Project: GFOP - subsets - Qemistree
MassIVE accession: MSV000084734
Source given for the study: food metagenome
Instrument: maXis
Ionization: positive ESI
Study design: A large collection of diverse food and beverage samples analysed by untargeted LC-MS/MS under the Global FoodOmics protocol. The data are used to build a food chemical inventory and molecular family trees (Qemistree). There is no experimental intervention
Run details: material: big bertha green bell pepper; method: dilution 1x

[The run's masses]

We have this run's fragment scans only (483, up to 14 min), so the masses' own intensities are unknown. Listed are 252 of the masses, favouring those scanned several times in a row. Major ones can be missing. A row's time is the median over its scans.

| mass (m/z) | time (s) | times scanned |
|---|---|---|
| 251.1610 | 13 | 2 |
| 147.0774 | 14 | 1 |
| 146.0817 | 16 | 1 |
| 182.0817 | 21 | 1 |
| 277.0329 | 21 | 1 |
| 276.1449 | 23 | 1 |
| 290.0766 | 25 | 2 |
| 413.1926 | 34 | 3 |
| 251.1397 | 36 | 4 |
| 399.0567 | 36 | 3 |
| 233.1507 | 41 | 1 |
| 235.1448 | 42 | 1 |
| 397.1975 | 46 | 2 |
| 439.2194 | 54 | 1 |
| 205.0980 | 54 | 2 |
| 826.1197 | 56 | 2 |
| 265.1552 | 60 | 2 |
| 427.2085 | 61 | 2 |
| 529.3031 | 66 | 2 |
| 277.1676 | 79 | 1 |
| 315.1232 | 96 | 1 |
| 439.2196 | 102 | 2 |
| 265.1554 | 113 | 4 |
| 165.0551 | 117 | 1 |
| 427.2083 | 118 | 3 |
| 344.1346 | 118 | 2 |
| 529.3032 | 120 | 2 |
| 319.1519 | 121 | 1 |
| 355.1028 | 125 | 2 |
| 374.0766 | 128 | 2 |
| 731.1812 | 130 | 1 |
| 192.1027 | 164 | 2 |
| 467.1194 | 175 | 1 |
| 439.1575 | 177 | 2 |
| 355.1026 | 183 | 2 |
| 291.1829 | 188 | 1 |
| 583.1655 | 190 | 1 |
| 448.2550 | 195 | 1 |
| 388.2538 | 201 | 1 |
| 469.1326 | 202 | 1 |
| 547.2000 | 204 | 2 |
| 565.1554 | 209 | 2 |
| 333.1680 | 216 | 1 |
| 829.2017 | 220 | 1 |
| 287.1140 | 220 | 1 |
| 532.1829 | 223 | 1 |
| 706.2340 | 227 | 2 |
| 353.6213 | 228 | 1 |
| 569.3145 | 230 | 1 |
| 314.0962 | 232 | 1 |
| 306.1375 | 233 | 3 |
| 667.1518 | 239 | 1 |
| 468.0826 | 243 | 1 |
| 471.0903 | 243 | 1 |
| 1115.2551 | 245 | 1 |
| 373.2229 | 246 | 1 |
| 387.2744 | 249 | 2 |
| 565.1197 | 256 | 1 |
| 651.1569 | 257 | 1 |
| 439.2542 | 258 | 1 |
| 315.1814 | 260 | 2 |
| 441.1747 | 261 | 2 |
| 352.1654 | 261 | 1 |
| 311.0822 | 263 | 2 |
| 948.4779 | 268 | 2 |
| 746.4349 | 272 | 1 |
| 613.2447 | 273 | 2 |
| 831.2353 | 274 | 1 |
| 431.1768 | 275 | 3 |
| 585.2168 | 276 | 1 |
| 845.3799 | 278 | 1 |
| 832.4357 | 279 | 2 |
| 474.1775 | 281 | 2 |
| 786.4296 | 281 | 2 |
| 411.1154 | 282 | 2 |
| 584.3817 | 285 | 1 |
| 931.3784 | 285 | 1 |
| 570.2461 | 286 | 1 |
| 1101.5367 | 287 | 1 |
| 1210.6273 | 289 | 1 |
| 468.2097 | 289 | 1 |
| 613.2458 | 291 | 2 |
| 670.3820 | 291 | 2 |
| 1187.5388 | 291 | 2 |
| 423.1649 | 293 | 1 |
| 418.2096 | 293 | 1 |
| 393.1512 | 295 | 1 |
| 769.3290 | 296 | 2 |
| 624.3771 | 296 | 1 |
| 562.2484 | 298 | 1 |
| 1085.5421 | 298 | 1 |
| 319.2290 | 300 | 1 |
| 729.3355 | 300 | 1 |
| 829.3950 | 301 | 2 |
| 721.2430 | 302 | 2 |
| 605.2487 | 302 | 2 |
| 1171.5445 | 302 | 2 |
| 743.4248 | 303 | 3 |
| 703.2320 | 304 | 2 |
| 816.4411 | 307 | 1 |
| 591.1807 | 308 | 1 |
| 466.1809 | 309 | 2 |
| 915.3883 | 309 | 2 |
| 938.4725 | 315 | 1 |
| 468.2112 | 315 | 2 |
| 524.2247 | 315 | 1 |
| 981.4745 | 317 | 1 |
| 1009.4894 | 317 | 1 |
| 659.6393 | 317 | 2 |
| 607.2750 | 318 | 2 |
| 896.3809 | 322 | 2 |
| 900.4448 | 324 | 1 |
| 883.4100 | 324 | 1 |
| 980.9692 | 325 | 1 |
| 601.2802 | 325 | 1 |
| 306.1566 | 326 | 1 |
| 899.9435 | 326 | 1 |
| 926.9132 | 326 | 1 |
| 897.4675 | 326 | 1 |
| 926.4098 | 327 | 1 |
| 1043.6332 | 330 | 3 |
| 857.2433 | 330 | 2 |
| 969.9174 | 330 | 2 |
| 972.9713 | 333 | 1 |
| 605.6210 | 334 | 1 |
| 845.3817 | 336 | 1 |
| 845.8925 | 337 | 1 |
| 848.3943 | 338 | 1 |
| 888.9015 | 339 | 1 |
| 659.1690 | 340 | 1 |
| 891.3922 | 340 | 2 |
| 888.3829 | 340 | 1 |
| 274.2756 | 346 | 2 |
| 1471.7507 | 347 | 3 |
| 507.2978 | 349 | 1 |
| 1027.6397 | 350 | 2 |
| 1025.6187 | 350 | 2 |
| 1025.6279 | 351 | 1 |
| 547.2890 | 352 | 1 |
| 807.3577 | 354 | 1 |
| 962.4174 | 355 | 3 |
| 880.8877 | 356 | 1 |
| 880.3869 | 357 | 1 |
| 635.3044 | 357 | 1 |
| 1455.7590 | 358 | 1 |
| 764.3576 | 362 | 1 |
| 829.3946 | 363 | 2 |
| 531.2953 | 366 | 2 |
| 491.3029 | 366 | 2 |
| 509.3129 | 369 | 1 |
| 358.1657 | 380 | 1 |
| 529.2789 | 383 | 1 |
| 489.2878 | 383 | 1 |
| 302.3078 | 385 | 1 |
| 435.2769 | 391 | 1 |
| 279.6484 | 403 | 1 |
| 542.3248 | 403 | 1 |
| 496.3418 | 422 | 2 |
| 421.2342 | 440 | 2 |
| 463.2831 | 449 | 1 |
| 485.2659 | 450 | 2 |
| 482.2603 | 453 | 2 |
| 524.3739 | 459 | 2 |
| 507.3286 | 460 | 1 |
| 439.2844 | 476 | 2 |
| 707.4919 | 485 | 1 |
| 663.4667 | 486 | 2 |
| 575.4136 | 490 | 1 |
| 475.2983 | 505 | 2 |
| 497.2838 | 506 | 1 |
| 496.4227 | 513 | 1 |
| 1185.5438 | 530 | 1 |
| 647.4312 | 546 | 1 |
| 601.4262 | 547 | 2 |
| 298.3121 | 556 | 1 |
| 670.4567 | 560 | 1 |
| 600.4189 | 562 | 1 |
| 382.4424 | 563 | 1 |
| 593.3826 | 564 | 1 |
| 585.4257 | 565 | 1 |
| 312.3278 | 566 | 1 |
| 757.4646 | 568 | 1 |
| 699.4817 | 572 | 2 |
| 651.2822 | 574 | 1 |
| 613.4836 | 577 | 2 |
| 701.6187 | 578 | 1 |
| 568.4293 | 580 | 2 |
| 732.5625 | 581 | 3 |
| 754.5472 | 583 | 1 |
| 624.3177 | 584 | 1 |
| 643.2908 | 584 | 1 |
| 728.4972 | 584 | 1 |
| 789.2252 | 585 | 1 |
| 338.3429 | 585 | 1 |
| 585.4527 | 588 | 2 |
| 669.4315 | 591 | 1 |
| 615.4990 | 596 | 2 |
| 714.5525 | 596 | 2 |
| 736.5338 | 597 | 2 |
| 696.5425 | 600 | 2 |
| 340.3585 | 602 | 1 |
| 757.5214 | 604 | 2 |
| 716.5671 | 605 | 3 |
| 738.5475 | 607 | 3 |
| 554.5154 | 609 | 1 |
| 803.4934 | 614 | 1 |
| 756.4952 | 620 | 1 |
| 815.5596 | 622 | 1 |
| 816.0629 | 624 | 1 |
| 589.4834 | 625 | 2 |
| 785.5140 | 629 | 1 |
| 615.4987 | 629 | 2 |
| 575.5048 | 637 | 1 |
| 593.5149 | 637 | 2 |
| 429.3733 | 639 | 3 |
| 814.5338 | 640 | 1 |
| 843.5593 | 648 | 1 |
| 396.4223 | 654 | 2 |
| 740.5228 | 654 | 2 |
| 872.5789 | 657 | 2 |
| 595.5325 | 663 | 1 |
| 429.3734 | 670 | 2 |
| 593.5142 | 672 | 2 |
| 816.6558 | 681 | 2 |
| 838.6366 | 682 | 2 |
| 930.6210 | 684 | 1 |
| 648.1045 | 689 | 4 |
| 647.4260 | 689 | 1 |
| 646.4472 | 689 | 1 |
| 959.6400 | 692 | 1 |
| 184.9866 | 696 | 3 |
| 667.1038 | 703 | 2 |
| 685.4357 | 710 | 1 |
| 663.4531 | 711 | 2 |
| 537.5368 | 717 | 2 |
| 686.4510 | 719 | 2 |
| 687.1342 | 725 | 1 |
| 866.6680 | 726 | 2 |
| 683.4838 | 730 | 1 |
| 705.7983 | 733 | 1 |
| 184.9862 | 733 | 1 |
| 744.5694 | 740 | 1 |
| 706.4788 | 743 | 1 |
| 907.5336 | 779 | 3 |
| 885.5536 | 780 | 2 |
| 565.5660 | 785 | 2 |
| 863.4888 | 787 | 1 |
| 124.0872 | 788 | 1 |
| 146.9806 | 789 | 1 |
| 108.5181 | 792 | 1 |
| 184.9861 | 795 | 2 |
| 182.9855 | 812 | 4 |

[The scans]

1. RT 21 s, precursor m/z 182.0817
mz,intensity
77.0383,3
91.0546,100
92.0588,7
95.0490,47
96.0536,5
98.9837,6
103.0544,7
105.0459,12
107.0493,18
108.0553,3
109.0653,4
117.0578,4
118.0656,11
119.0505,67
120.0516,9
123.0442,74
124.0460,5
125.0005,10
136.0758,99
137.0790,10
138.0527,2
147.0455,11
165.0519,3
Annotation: C9H11NO3, seen as [M+H]+. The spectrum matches Tyrosine, O=C(O)C(N)Cc1ccc(O)cc1 (MSI level 2). Stereochemistry is not determined. Belongs to Carboxylic acids and derivatives.
Peaks: 77.0383 C6H5+ phenyl; 91.0546 C7H7+ benzyl/tropylium; 95.0490 C6H7O+ (piece *c1ccc(O)cc1); 103.0544 C8H7+ loss of CH5NO3; 107.0493 C7H7O+ hydroxybenzyl; 109.0653 C7H9O+ (piece *Cc1ccc(O)cc1); 118.0656 C8H8N+ loss of CH2O2 + H2O; 119.0505 C8H7O+ loss of CH5NO2; 123.0442 C7H7O2+ loss of C2H5NO; 136.0758 C8H10NO+ tyrosine immonium; 147.0455 C9H7O2+ loss of H2O + NH3

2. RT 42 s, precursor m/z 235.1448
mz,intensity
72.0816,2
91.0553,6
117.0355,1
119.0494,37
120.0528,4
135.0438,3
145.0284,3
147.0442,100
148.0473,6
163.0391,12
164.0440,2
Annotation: [M+H]+ of C13H18N2O2. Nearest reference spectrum Coumaroyl putrescin, NCCCCNC(=O)C=Cc1ccc(O)cc1; the fit is partial, so an isomer is as likely.
Peaks: 91.0553 C7H7+; 119.0494 C8H7O+; 147.0442 C9H7O2+ loss of C4H12N2

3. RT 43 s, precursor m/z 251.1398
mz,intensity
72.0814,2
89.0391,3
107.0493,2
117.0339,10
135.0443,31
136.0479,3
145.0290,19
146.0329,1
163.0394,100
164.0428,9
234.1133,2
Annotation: [M+H]+ of C13H18N2O3, probably Caffeoyl putrescin, NCCCCNC(=O)C=Cc1ccc(O)c(O)c1. Likely class: Cinnamic acids and derivatives.
Peaks: 117.0339 C8H5O+; 135.0443 C8H7O2+ (piece *C=Cc1ccc(O)c(O)c1); 163.0394 C9H7O3+ caffeoyl acylium
Chance of each structure for C13H18N2O3 [M+H]+: Caffeoyl putrescin, NCCCCNC(=O)C=Cc1ccc(O)c(O)c1, p=88%; none of these, p=12%

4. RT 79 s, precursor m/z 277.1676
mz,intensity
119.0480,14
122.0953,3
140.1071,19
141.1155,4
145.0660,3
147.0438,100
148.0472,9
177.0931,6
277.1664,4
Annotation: [M+H]+ of C14H20N4O2, probably Coumaroyl agmatine, NC(N)=NCCCCNC(=O)C=Cc1ccc(O)cc1. Likely class: Cinnamic acids and derivatives.
Peaks: 119.0480 C6H5N3+•; 140.1071 C8H14NO+; 147.0438 C9H7O2+ coumaroyl acylium; 277.1664 C14H21N4O2+ precursor
Chance of each structure for C14H20N4O2 [M+H]+: Coumaroyl agmatine, NC(N)=NCCCCNC(=O)C=Cc1ccc(O)cc1, p=81%; none of these, p=19%

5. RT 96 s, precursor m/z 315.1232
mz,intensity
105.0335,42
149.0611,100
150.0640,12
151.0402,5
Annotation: Likely Diethylene glycol dibenzoate, O=C(OCCOCCOC(=O)c1ccccc1)c1ccccc1 or a close isomer (C18H18O5, [M+H]+).
Peaks: 105.0335 C7H5O+; 149.0611 C9H9O2+; 151.0402 C8H7O3+
Chance of each structure for C18H18O5 [M+H]+: Diethylene glycol dibenzoate, O=C(OCCOCCOC(=O)c1ccccc1)c1ccccc1, p=42%; none of these, p=58%

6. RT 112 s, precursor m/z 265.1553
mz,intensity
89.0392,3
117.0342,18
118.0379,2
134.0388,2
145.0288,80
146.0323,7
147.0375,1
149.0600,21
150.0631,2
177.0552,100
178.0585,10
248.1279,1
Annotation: [M+H]+, C14H20N2O3, N(CCCCN)C(=O)C=Cc1ccc(O)c(OC)c1, Feruloylputrescine [level 2] Stereochemistry is not determined.
Peaks: 89.0392 C7H5+; 117.0342 C8H5O+; 145.0288 C9H5O2+; 149.0600 C9H9O2+ (piece *C=Cc1ccc(O)c(OC)c1); 177.0552 C10H9O3+ feruloyl acylium; 248.1279 C14H18NO3+ loss of NH3

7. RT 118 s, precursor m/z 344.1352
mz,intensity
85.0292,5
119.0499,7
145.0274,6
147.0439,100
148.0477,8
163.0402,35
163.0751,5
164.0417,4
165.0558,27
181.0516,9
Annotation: [M+NH4]+ of C15H18O8; a weak lead is Coumaroyl Hexoside, O=C(C=Cc1ccc(O)cc1)OC1OC(CO)C(O)C(O)C1O or something close to it. Likely class: Cinnamic acids and derivatives.
Peaks: 85.0292 C4H5O2+; 119.0499 C8H7O+; 147.0439 C9H7O2+; 163.0402 C9H7O3+; 163.0751 C10H11O2+; 165.0558 C9H9O3+

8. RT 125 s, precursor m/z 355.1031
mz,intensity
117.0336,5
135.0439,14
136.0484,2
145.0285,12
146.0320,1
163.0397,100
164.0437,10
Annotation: Putatively Chlorogenic Acid (C16H18O9, [M+H]+): O=C(C=Cc1ccc(O)c(O)c1)OC1CC(O)(C(=O)O)CC(O)C1O The spectrum does not separate it from Cryptochlorogenic acid (O=C(C=Cc1ccc(O)c(O)c1)OC1C(O)CC(O)(C(=O)O)CC1O).
Peaks: 117.0336 C8H5O+; 135.0439 C8H7O2+; 145.0285 C9H5O2+; 163.0397 C9H7O3+

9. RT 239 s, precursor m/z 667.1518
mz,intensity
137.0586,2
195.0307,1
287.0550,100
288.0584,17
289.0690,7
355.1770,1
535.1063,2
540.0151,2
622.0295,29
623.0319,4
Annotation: [M+H]+ of C29H30O18; a weak lead is Luteolin 7-O-(2-apiosyl-6-malonyl)-glucoside, O=C(O)CC(=O)OCC1OC(Oc2cc(O)c3c(=O)cc(-c4ccc(O)c(O)c4)oc3c2)C(OC2OCC(O)(CO)C2O)C(O)C1O or something close to it. Likely class: Flavonoids.
Peaks: 287.0550 C15H11O6+
Chance of each structure: Luteolin 7-O-(2-apiosyl-6-malonyl)-glucoside, O=C(O)CC(=O)OCC1OC(Oc2cc(O)c3c(=O)cc(-c4ccc(O)c(O)c4)oc3c2)C(OC2OCC(O)(CO)C2O)C(O)C1O as [M+H]+, p=32%; Cyanidin 3-(6''-malonylsambubioside), O=C(O)CC(=O)OCC1OC(Oc2cc3c(O)cc(O)cc3[o+]c2-c2ccc(O)c(O)c2)C(OC2OCC(O)C(O)C2O)C(O)C1O as [M]+, p=8%; none of these, p=60%

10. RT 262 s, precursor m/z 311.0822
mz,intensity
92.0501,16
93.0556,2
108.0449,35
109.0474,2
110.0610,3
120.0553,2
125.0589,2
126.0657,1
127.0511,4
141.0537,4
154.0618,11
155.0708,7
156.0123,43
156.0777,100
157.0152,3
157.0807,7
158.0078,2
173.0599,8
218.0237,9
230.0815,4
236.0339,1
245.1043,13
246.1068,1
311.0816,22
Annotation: [M+H]+ of C12H14N4O4S, probably Sulfadimethoxine, COc1cc(NS(=O)(=O)c2ccc(N)cc2)nc(OC)n1.
Peaks: 92.0501 C6H6N+ (piece *c1ccc(N)cc1); 108.0449 C6H6NO+; 154.0618 C6H8N3O2+ (piece *Nc1cc(OC)nc(OC)n1); 155.0708 C8H11O3+; 156.0123 C6H6NO2S+ (piece *S(=O)(=O)c1ccc(N)cc1); 156.0777 C6H10N3O2+ (piece *Nc1cc(OC)nc(OC)n1); 218.0237 C6H8N3O4S+ (piece *S(=O)(=O)Nc1cc(OC)nc(OC)n1); 245.1043 C12H13N4O2+ loss of H2O2S; 311.0816 C12H15N4O4S+ precursor
Chance of each structure for C12H14N4O4S [M+H]+: Sulfadimethoxine, COc1cc(NS(=O)(=O)c2ccc(N)cc2)nc(OC)n1, p=79%; sulphamoprine, COc1cc(OC)nc(NS(=O)(=O)c2ccc(N)cc2)n1, p=9%; Sulfadoxine, COc1ncnc(NS(=O)(=O)c2ccc(N)cc2)c1OC, p=5%; none of these, p=7%

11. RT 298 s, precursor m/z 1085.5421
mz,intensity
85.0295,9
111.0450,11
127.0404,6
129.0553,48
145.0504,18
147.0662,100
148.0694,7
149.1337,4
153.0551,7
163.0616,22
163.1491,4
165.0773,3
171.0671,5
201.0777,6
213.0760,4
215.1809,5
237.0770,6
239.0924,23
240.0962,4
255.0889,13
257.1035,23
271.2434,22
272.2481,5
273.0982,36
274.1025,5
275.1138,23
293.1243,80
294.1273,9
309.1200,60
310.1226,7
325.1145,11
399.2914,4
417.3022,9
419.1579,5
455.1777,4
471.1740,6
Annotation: Level 2: Capsianoside ii | C50H84O25 | [M+H]+ | C=CC(C)(CCC=C(C)CCC=C(C)CCC=C(C)COC1OC(C)C(O)C(OC2OC(COC3OC(C)C(O)C(O)C3O)C(O)C(O)C2O)C1O)OC1OC(CO)C(O)C(O)C1OC1OC(CO)C(O)C(O)C1O Regioisomers cannot be ruled out by MS2. Class: Prenol lipids.
Peaks: 85.0295 C4H5O2+; 111.0450 C6H7O2+; 127.0404 C6H7O3+; 129.0553 C6H9O3+; 145.0504 C6H9O4+; 147.0662 C6H11O4+; 149.1337 C11H17+; 153.0551 C8H9O3+; 163.0616 C6H11O5+; 163.1491 C12H19+; 201.0777 C9H13O5+; 213.0760 C10H13O5+; 215.1809 C16H23+; 237.0770 C12H13O5+; 239.0924 C12H15O5+; 257.1035 C12H17O6+; 271.2434 C20H31+; 273.0982 C12H17O7+; 275.1138 C12H19O7+; 293.1243 C12H21O8+; 309.1200 C12H21O9+; 325.1145 C12H21O10+; 399.2914 C26H39O3+; 417.3022 C26H41O4+; 419.1579 C18H27O11+

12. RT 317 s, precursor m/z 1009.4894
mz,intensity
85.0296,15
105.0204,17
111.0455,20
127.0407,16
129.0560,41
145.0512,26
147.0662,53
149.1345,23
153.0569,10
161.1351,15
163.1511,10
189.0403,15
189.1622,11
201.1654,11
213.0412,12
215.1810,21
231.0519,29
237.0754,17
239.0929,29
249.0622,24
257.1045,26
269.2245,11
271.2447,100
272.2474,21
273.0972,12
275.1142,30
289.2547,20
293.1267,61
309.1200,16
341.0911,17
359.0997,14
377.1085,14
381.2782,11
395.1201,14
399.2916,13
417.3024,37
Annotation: Likely Nicotianoside IV, C=CC(C)(CCC=C(C)CCC=C(C)CCC=C(C)COC1OC(CO)C(OC2OC(C)C(O)C(O)C2O)C(O)C1O)OC1OC(COC(=O)CC(=O)O)C(OC2OC(C)C(O)C(O)C2O)C(O)C1O or a close isomer (C47H76O23, [M+H]+). Likely class: Prenol lipids.
Peaks: 85.0296 C4H5O2+; 129.0560 C6H9O3+; 147.0662 C6H11O4+; 189.0403 C7H9O6+; 201.1654 C15H21+; 213.0412 C9H9O6+; 215.1810 C16H23+; 231.0519 C9H11O7+; 237.0754 C12H13O5+; 239.0929 C12H15O5+; 249.0622 C9H13O8+; 271.2447 C20H31+; 273.0972 C12H17O7+; 275.1142 C12H19O7+; 289.2547 C20H33O+; 309.1200 C12H21O9+; 359.0997 C15H19O10+; 377.1085 C15H21O11+; 381.2782 C26H37O2+; 395.1201 C15H23O12+; 399.2916 C26H39O3+; 417.3024 C26H41O4+
Chance of each structure for C47H76O23 [M+H]+: Nicotianoside IV, C=CC(C)(CCC=C(C)CCC=C(C)CCC=C(C)COC1OC(CO)C(OC2OC(C)C(O)C(O)C2O)C(O)C1O)OC1OC(COC(=O)CC(=O)O)C(OC2OC(C)C(O)C(O)C2O)C(O)C1O, p=33%; C=CC(C)(CCC=C(C)CCC=C(C)CCC=C(C)COC1OC(COC(=O)CC(=O)O)C(OC2OC(C)C(O)C(O)C2O)C(O)C1O)OC1OC(CO)C(OC2OC(C)C(O)C(O)C2O)C(O)C1O, p=12%; none of these, p=55%

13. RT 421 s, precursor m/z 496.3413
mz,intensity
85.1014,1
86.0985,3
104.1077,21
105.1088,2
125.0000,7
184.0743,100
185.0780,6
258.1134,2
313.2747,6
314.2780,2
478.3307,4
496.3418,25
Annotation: Lipid: LPC 16:0 (C24H50NO7P, [M+H]+).
Peaks: 104.1077 C5H14NO+; 125.0000 C2H6O4P+; 184.0743 C5H15NO4P+; 313.2747 C19H37O3+; 478.3307 C24H49NO6P+ loss of H2O; 496.3418 C24H51NO7P+ precursor

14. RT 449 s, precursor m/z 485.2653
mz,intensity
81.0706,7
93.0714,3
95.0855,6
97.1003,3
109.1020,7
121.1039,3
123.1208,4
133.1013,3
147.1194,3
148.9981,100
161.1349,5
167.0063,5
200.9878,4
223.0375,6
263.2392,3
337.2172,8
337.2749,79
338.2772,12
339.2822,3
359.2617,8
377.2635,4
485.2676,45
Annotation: [M+Na]+ of C23H43O7P; a weak lead is CCCCCC=CCC=CCCCCCCCC(=O)OCC(O)COP(=O)(O)OCC or something close to it.
Peaks: 81.0706 C6H9+; 95.0855 C7H11+; 109.1020 C8H13+; 148.9981 C2H7NaO4P+; 337.2749 C21H37O3+; 485.2676 C23H43NaO7P+ precursor
Chance of each structure for C23H43O7P [M+Na]+: CCCCCC=CCC=CCCCCCCCC(=O)OCC(O)COP(=O)(O)OCC, p=35%; CCCCCC=CCC=CCCCCCCCC(=O)OCC(O)COP(=O)(OC)OC (in silico), p=7%; none of these, p=58%

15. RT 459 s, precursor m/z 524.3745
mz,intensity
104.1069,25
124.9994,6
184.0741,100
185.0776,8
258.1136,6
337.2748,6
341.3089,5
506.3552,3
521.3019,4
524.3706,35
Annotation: lysophosphatidylcholine; LPC 18:0; C26H54NO7P; [M+H]+.
Peaks: 104.1069 C5H14NO+; 124.9994 C2H6O4P+; 184.0741 C5H15NO4P+; 524.3706 C26H55NO7P+ precursor

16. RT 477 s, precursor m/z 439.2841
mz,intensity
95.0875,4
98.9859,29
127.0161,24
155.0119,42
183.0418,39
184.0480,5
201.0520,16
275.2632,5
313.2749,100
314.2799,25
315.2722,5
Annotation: [M+H]+ of C21H43O7P; a weak lead is CCCCCCCCCCCCCCCC(=O)OCC(O)COP(=O)(O)OCC or something close to it. Likely class: Glycerophospholipids.
Peaks: 127.0161 C2H8O4P+; 155.0119 C3H8O5P+; 183.0418 C5H12O5P+; 201.0520 C5H14O6P+; 313.2749 C19H37O3+

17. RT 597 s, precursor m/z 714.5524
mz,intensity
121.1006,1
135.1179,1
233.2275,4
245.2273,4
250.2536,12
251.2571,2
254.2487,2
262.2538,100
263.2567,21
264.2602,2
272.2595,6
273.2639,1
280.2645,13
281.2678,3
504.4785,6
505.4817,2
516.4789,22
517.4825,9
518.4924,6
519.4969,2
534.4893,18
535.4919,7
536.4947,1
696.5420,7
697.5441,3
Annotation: Tentatively the lipid HexCer 34:2;O3 (C40H75NO9, [M+H]+).
Peaks: 233.2275 C17H29+; 250.2536 C17H32N+; 262.2538 C18H32N+; 272.2595 C16H34NO2+; 280.2645 C18H34NO+; 504.4785 C33H62NO2+; 516.4789 C34H62NO2+; 518.4924 C34H64NO2+; 534.4893 C34H64NO3+; 696.5420 C40H74NO8+ loss of H2O

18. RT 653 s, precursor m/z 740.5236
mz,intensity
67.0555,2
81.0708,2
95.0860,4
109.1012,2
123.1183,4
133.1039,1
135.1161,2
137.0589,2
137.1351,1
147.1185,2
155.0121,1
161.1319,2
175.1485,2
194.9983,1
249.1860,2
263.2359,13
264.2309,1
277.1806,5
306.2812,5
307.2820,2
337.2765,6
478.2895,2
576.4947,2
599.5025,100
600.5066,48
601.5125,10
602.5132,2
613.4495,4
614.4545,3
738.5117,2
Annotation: PE 36:4, C41H74NO8P, [M+H]+; phosphatidylethanolamine by its class-specific fragments. Only the total of carbons and double bonds is known.
Peaks: 263.2359 C18H31O+; 277.1806 C17H25O3+; 306.2812 C20H36NO+; 337.2765 C21H37O3+; 599.5025 C39H67O4+

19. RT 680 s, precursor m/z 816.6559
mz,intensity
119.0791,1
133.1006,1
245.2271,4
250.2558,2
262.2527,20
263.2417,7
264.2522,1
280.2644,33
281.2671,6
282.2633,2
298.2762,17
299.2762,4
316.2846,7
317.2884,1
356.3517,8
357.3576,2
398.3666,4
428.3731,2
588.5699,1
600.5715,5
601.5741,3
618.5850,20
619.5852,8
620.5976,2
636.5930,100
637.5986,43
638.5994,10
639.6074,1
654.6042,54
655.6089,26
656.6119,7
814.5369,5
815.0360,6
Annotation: Tentatively the lipid HexCer 40:1;O4 (C46H89NO10, [M+H]+).
Peaks: 262.2527 C18H32N+; 280.2644 C18H34NO+; 298.2762 C18H36NO2+; 316.2846 C18H38NO3+; 356.3517 C22H46NO2+; 398.3666 C24H48NO3+; 618.5850 C40H76NO3+; 619.5852 C44H75O+; 636.5930 C40H78NO4+; 654.6042 C40H80NO5+

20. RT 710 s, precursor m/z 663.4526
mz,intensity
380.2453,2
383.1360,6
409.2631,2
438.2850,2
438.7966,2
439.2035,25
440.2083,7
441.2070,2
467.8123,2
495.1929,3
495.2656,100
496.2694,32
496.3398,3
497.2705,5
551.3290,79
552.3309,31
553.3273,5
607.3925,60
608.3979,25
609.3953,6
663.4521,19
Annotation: Putatively Tris(2,4-di-tert-butylphenyl)phosphate (C42H63O4P, [M+H]+): CC(C)(C)c1ccc(OP(=O)(Oc2ccc(C(C)(C)C)cc2C(C)(C)C)Oc2ccc(C(C)(C)C)cc2C(C)(C)C)c(C(C)(C)C)c1 Isomers are not excluded. Class: Organic acids and derivatives / Organic phosphoric acids and derivatives.
Peaks: 439.2035 C26H32O4P+; 495.2656 C30H40O4P+; 551.3290 C34H48O4P+; 607.3925 C38H56O4P+ loss of C4H8; 663.4521 C42H64O4P+ precursor

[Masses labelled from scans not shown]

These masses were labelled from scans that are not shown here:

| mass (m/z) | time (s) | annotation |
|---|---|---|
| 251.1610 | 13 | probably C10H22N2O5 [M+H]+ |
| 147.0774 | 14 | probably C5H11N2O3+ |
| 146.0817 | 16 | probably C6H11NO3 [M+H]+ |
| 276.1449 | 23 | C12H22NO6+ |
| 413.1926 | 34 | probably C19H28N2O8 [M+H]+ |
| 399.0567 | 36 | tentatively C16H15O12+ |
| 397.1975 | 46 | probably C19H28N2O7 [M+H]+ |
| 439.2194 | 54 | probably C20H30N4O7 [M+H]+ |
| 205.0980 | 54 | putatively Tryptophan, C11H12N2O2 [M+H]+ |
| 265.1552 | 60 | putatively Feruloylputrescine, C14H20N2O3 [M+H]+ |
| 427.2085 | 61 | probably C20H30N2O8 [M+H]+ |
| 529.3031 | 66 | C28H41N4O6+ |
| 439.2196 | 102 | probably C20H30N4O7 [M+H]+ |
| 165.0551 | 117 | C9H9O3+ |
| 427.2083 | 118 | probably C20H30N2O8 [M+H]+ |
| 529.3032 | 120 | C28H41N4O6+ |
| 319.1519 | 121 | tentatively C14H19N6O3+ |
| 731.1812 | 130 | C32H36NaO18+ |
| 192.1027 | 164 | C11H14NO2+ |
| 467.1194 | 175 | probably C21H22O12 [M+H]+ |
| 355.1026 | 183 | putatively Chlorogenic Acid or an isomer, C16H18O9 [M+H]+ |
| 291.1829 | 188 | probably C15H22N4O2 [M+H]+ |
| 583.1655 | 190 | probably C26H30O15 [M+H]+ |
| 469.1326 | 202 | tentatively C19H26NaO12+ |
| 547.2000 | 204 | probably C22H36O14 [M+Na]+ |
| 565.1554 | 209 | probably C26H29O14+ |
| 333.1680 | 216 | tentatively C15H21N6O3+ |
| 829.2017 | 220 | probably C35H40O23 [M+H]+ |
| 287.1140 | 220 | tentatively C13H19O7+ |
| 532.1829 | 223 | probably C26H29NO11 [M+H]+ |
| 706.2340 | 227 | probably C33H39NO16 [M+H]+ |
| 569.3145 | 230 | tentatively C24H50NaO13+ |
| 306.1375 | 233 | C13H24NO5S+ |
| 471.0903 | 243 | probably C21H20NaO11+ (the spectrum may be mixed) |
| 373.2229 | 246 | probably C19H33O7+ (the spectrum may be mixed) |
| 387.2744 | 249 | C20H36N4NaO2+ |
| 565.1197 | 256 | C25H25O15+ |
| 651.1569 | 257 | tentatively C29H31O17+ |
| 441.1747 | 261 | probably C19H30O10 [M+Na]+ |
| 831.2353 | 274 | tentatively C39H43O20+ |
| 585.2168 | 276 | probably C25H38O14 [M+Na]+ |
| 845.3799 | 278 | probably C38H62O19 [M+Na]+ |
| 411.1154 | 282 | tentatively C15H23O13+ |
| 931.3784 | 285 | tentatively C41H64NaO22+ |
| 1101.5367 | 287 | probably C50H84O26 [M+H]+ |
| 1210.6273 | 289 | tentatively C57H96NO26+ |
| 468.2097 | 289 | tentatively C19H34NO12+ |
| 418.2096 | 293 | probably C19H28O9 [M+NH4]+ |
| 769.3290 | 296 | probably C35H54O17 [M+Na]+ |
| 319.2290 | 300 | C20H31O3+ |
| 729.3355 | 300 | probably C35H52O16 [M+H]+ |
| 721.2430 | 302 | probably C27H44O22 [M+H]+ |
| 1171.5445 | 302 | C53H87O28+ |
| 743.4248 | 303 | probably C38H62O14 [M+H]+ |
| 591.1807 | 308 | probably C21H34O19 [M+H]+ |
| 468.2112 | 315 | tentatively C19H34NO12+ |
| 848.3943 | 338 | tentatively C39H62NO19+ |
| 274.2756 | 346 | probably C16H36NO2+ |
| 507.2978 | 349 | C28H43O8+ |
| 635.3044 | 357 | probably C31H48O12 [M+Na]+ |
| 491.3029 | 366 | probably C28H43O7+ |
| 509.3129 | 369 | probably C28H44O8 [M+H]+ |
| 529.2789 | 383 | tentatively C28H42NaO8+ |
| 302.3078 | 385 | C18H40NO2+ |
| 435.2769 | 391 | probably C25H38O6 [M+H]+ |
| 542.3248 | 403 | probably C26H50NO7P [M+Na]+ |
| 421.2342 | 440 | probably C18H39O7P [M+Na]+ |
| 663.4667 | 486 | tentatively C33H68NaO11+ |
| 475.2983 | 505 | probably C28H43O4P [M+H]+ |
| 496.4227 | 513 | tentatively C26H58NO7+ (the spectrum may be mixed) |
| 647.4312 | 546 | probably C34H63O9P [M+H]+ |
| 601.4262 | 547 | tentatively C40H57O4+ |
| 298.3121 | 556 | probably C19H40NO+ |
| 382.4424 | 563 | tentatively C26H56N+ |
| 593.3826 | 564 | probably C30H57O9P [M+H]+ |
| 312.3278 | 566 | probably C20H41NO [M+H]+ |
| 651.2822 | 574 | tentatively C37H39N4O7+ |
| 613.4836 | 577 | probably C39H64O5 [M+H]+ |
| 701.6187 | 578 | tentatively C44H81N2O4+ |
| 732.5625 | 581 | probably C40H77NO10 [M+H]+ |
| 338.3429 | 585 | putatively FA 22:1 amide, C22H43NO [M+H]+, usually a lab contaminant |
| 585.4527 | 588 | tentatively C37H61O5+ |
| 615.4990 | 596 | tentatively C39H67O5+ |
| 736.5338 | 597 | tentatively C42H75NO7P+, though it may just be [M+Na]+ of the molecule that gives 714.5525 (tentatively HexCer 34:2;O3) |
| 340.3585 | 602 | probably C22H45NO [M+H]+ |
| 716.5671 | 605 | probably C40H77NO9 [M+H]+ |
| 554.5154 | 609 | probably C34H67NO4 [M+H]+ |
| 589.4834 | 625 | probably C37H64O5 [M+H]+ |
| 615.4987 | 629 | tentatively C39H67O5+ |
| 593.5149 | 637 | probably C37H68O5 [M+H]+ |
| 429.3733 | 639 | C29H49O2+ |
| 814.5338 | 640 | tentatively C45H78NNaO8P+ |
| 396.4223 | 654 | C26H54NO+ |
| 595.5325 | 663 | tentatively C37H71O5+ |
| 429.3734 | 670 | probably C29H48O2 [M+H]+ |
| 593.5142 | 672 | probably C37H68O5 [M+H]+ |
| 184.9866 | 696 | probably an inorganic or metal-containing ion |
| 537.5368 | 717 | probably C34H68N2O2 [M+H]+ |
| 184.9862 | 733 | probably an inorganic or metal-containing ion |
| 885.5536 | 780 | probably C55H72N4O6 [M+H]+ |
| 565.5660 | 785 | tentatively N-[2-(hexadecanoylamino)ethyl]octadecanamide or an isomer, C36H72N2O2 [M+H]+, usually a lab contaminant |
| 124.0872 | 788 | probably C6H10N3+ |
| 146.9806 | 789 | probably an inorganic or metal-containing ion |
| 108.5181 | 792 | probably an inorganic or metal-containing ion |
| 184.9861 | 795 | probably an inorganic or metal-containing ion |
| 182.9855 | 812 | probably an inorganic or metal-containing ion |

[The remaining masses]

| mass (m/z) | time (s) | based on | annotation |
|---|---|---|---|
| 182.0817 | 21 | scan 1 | putatively Tyrosine, C9H11NO3 [M+H]+ |
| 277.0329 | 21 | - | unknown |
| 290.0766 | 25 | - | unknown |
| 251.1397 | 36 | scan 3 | likely Caffeoyl putrescin, C13H18N2O3 [M+H]+ |
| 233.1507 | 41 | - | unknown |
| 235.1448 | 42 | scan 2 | tentatively Coumaroyl putrescin or an isomer, C13H18N2O2 [M+H]+ |
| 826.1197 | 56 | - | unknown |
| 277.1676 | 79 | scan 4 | likely Coumaroyl agmatine, C14H20N4O2 [M+H]+ |
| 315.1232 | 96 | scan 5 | likely Diethylene glycol dibenzoate or an isomer, C18H18O5 [M+H]+, usually a lab contaminant |
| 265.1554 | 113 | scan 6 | putatively Feruloylputrescine, C14H20N2O3 [M+H]+ |
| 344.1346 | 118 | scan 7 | tentatively Coumaroyl Hexoside or an isomer, C15H18O8 [M+NH4]+ |
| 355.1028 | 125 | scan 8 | putatively Chlorogenic Acid or an isomer, C16H18O9 [M+H]+ |
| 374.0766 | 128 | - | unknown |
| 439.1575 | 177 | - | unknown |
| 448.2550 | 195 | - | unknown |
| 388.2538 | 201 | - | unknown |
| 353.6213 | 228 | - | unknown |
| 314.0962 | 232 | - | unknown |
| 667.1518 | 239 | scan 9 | tentatively Luteolin 7-O-(2-apiosyl-6-malonyl)-glucoside or an isomer, C29H30O18 [M+H]+ |
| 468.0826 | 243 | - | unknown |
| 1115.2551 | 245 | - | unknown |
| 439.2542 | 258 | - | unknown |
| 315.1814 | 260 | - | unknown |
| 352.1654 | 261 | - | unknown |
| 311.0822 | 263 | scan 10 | likely Sulfadimethoxine, C12H14N4O4S [M+H]+, often an added standard |
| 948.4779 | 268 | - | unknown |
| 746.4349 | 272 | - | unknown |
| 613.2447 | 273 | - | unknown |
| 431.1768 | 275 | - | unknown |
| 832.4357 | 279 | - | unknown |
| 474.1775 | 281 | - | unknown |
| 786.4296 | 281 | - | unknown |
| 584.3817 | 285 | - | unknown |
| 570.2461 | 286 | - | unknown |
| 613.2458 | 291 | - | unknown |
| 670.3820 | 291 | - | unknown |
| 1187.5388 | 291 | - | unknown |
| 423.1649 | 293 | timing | probably [M+Na]+ of the molecule that gives 418.2096 (C19H28O9) |
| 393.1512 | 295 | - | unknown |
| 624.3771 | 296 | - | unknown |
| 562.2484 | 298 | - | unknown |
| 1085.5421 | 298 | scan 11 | putatively Capsianoside ii or an isomer, C50H84O25 [M+H]+ |
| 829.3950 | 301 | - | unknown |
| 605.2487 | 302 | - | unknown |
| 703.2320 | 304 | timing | probably [M+H-H2O]+ of the molecule that gives 721.2430 (C27H44O22) |
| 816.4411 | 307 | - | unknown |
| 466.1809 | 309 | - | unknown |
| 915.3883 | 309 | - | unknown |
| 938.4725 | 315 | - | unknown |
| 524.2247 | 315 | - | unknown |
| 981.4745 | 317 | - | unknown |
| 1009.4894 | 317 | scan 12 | likely Nicotianoside IV or an isomer, C47H76O23 [M+H]+ |
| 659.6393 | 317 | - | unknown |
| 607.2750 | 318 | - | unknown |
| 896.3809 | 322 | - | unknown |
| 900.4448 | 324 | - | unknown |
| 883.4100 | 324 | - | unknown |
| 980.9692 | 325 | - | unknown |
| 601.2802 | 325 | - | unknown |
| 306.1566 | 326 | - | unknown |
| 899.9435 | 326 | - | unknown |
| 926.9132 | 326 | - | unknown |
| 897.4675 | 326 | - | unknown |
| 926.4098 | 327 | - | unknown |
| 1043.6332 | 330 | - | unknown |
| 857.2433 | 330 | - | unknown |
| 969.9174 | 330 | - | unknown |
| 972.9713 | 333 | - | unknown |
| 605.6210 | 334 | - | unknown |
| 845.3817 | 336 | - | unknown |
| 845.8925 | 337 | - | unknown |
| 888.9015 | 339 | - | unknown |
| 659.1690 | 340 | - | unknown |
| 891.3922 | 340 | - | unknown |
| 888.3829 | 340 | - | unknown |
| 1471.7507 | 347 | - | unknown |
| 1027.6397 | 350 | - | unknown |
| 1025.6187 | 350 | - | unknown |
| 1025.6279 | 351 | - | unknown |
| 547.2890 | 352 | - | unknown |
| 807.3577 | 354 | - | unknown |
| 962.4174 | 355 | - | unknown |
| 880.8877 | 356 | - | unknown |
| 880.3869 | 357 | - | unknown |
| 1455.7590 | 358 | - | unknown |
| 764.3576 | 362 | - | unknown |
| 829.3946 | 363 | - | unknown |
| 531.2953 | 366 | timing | probably [M+Na]+ of the molecule that gives 509.3129 (C28H44O8) |
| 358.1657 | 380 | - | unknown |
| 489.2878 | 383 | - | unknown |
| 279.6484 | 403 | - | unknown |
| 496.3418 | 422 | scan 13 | LPC 16:0, C24H50NO7P [M+H]+ |
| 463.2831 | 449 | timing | probably [M+H]+ of the molecule that gives 485.2659 (tentatively CCCCCC=CCC=CCCCCCCCC(=O)OCC(O)COP(=O)(O)OCC or an isomer) |
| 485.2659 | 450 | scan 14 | tentatively CCCCCC=CCC=CCCCCCCCC(=O)OCC(O)COP(=O)(O)OCC or an isomer, C23H43O7P [M+Na]+ |
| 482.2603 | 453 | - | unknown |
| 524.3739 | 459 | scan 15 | LPC 18:0, C26H54NO7P [M+H]+ |
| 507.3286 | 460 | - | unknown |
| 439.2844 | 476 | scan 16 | tentatively CCCCCCCCCCCCCCCC(=O)OCC(O)COP(=O)(O)OCC or an isomer, C21H43O7P [M+H]+ |
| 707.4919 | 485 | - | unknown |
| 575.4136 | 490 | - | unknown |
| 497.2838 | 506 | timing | probably [M+Na]+ of the molecule that gives 475.2983 (C28H43O4P) |
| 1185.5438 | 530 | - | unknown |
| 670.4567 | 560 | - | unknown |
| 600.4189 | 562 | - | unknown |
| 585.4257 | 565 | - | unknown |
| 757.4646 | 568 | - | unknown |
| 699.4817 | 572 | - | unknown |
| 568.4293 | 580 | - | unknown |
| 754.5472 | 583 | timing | probably [M+Na]+ of the molecule that gives 732.5625 (C40H77NO10) |
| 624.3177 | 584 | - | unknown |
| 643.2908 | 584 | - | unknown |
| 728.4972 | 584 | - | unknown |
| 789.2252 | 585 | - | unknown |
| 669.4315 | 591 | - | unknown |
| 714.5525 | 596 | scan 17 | tentatively HexCer 34:2;O3, C40H75NO9 [M+H]+ |
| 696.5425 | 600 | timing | probably [M+H-H2O]+ of the molecule that gives 714.5525 (tentatively HexCer 34:2;O3) |
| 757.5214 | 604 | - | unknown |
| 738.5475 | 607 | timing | probably [M+Na]+ of the molecule that gives 716.5671 (C40H77NO9) |
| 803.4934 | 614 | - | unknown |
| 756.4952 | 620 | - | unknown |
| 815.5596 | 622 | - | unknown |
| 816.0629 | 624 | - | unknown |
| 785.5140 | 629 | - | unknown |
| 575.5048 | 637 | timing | probably [M+H-H2O]+ of the molecule that gives 593.5149 (C37H68O5) |
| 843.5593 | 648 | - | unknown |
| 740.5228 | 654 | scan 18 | PE 36:4, C41H74NO8P [M+H]+ |
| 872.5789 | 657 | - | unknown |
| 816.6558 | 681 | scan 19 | tentatively HexCer 40:1;O4, C46H89NO10 [M+H]+ |
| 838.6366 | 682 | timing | probably [M+Na]+ of the molecule that gives 816.6558 (tentatively HexCer 40:1;O4) |
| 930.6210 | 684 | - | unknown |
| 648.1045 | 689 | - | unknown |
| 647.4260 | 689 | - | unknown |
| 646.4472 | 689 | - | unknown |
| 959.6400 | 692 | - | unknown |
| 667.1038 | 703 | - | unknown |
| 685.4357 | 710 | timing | probably [M+Na]+ of the molecule that gives 663.4531 (putatively Tris(2,4-di-tert-butylphenyl)phosphate), usually a lab contaminant |
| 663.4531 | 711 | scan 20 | putatively Tris(2,4-di-tert-butylphenyl)phosphate, C42H63O4P [M+H]+, usually a lab contaminant |
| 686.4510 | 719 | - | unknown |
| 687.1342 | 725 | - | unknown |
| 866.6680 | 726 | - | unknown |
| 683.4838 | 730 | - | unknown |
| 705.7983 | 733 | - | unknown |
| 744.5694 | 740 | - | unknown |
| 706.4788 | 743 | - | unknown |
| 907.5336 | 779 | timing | probably [M+Na]+ of the molecule that gives 885.5536 (C55H72N4O6) |
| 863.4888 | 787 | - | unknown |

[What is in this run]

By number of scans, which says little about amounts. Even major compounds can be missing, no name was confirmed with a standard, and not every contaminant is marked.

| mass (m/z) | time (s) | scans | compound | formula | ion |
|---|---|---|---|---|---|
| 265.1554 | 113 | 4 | putatively Feruloylputrescine | C14H20N2O3 | [M+H]+ |
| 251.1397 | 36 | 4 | likely Caffeoyl putrescin | C13H18N2O3 | [M+H]+ |
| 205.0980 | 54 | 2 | putatively Tryptophan | C11H12N2O2 | [M+H]+ |
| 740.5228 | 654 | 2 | PE 36:4 | C41H74NO8P | [M+H]+ |
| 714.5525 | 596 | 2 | tentatively HexCer 34:2;O3 | C40H75NO9 | [M+H]+ |
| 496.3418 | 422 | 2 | LPC 16:0 | C24H50NO7P | [M+H]+ |
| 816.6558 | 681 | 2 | tentatively HexCer 40:1;O4 | C46H89NO10 | [M+H]+ |
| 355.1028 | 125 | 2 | putatively Chlorogenic Acid or an isomer | C16H18O9 | [M+H]+ |
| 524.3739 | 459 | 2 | LPC 18:0 | C26H54NO7P | [M+H]+ |
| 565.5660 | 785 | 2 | tentatively N-[2-(hexadecanoylamino)ethyl]octadecanamide or an isomer, usually a lab contaminant | C36H72N2O2 | [M+H]+ |
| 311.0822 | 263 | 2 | likely Sulfadimethoxine, often an added standard | C12H14N4O4S | [M+H]+ |
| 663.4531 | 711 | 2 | putatively Tris(2,4-di-tert-butylphenyl)phosphate, usually a lab contaminant | C42H63O4P | [M+H]+ |
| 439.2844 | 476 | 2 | tentatively CCCCCCCCCCCCCCCC(=O)OCC(O)COP(=O)(O)OCC or an isomer | C21H43O7P | [M+H]+ |
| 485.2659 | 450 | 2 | tentatively CCCCCC=CCC=CCCCCCCCC(=O)OCC(O)COP(=O)(O)OCC or an isomer | C23H43O7P | [M+Na]+ |
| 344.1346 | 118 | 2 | tentatively Coumaroyl Hexoside or an isomer | C15H18O8 | [M+NH4]+ |
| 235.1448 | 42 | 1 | tentatively Coumaroyl putrescin or an isomer | C13H18N2O2 | [M+H]+ |
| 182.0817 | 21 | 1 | putatively Tyrosine | C9H11NO3 | [M+H]+ |
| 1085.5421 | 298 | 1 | putatively Capsianoside ii or an isomer | C50H84O25 | [M+H]+ |
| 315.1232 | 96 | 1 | likely Diethylene glycol dibenzoate or an isomer, usually a lab contaminant | C18H18O5 | [M+H]+ |
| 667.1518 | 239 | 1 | tentatively Luteolin 7-O-(2-apiosyl-6-malonyl)-glucoside or an isomer | C29H30O18 | [M+H]+ |
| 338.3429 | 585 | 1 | putatively FA 22:1 amide, usually a lab contaminant | C22H43NO | [M+H]+ |
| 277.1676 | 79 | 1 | likely Coumaroyl agmatine | C14H20N4O2 | [M+H]+ |
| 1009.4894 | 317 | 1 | likely Nicotianoside IV or an isomer | C47H76O23 | [M+H]+ |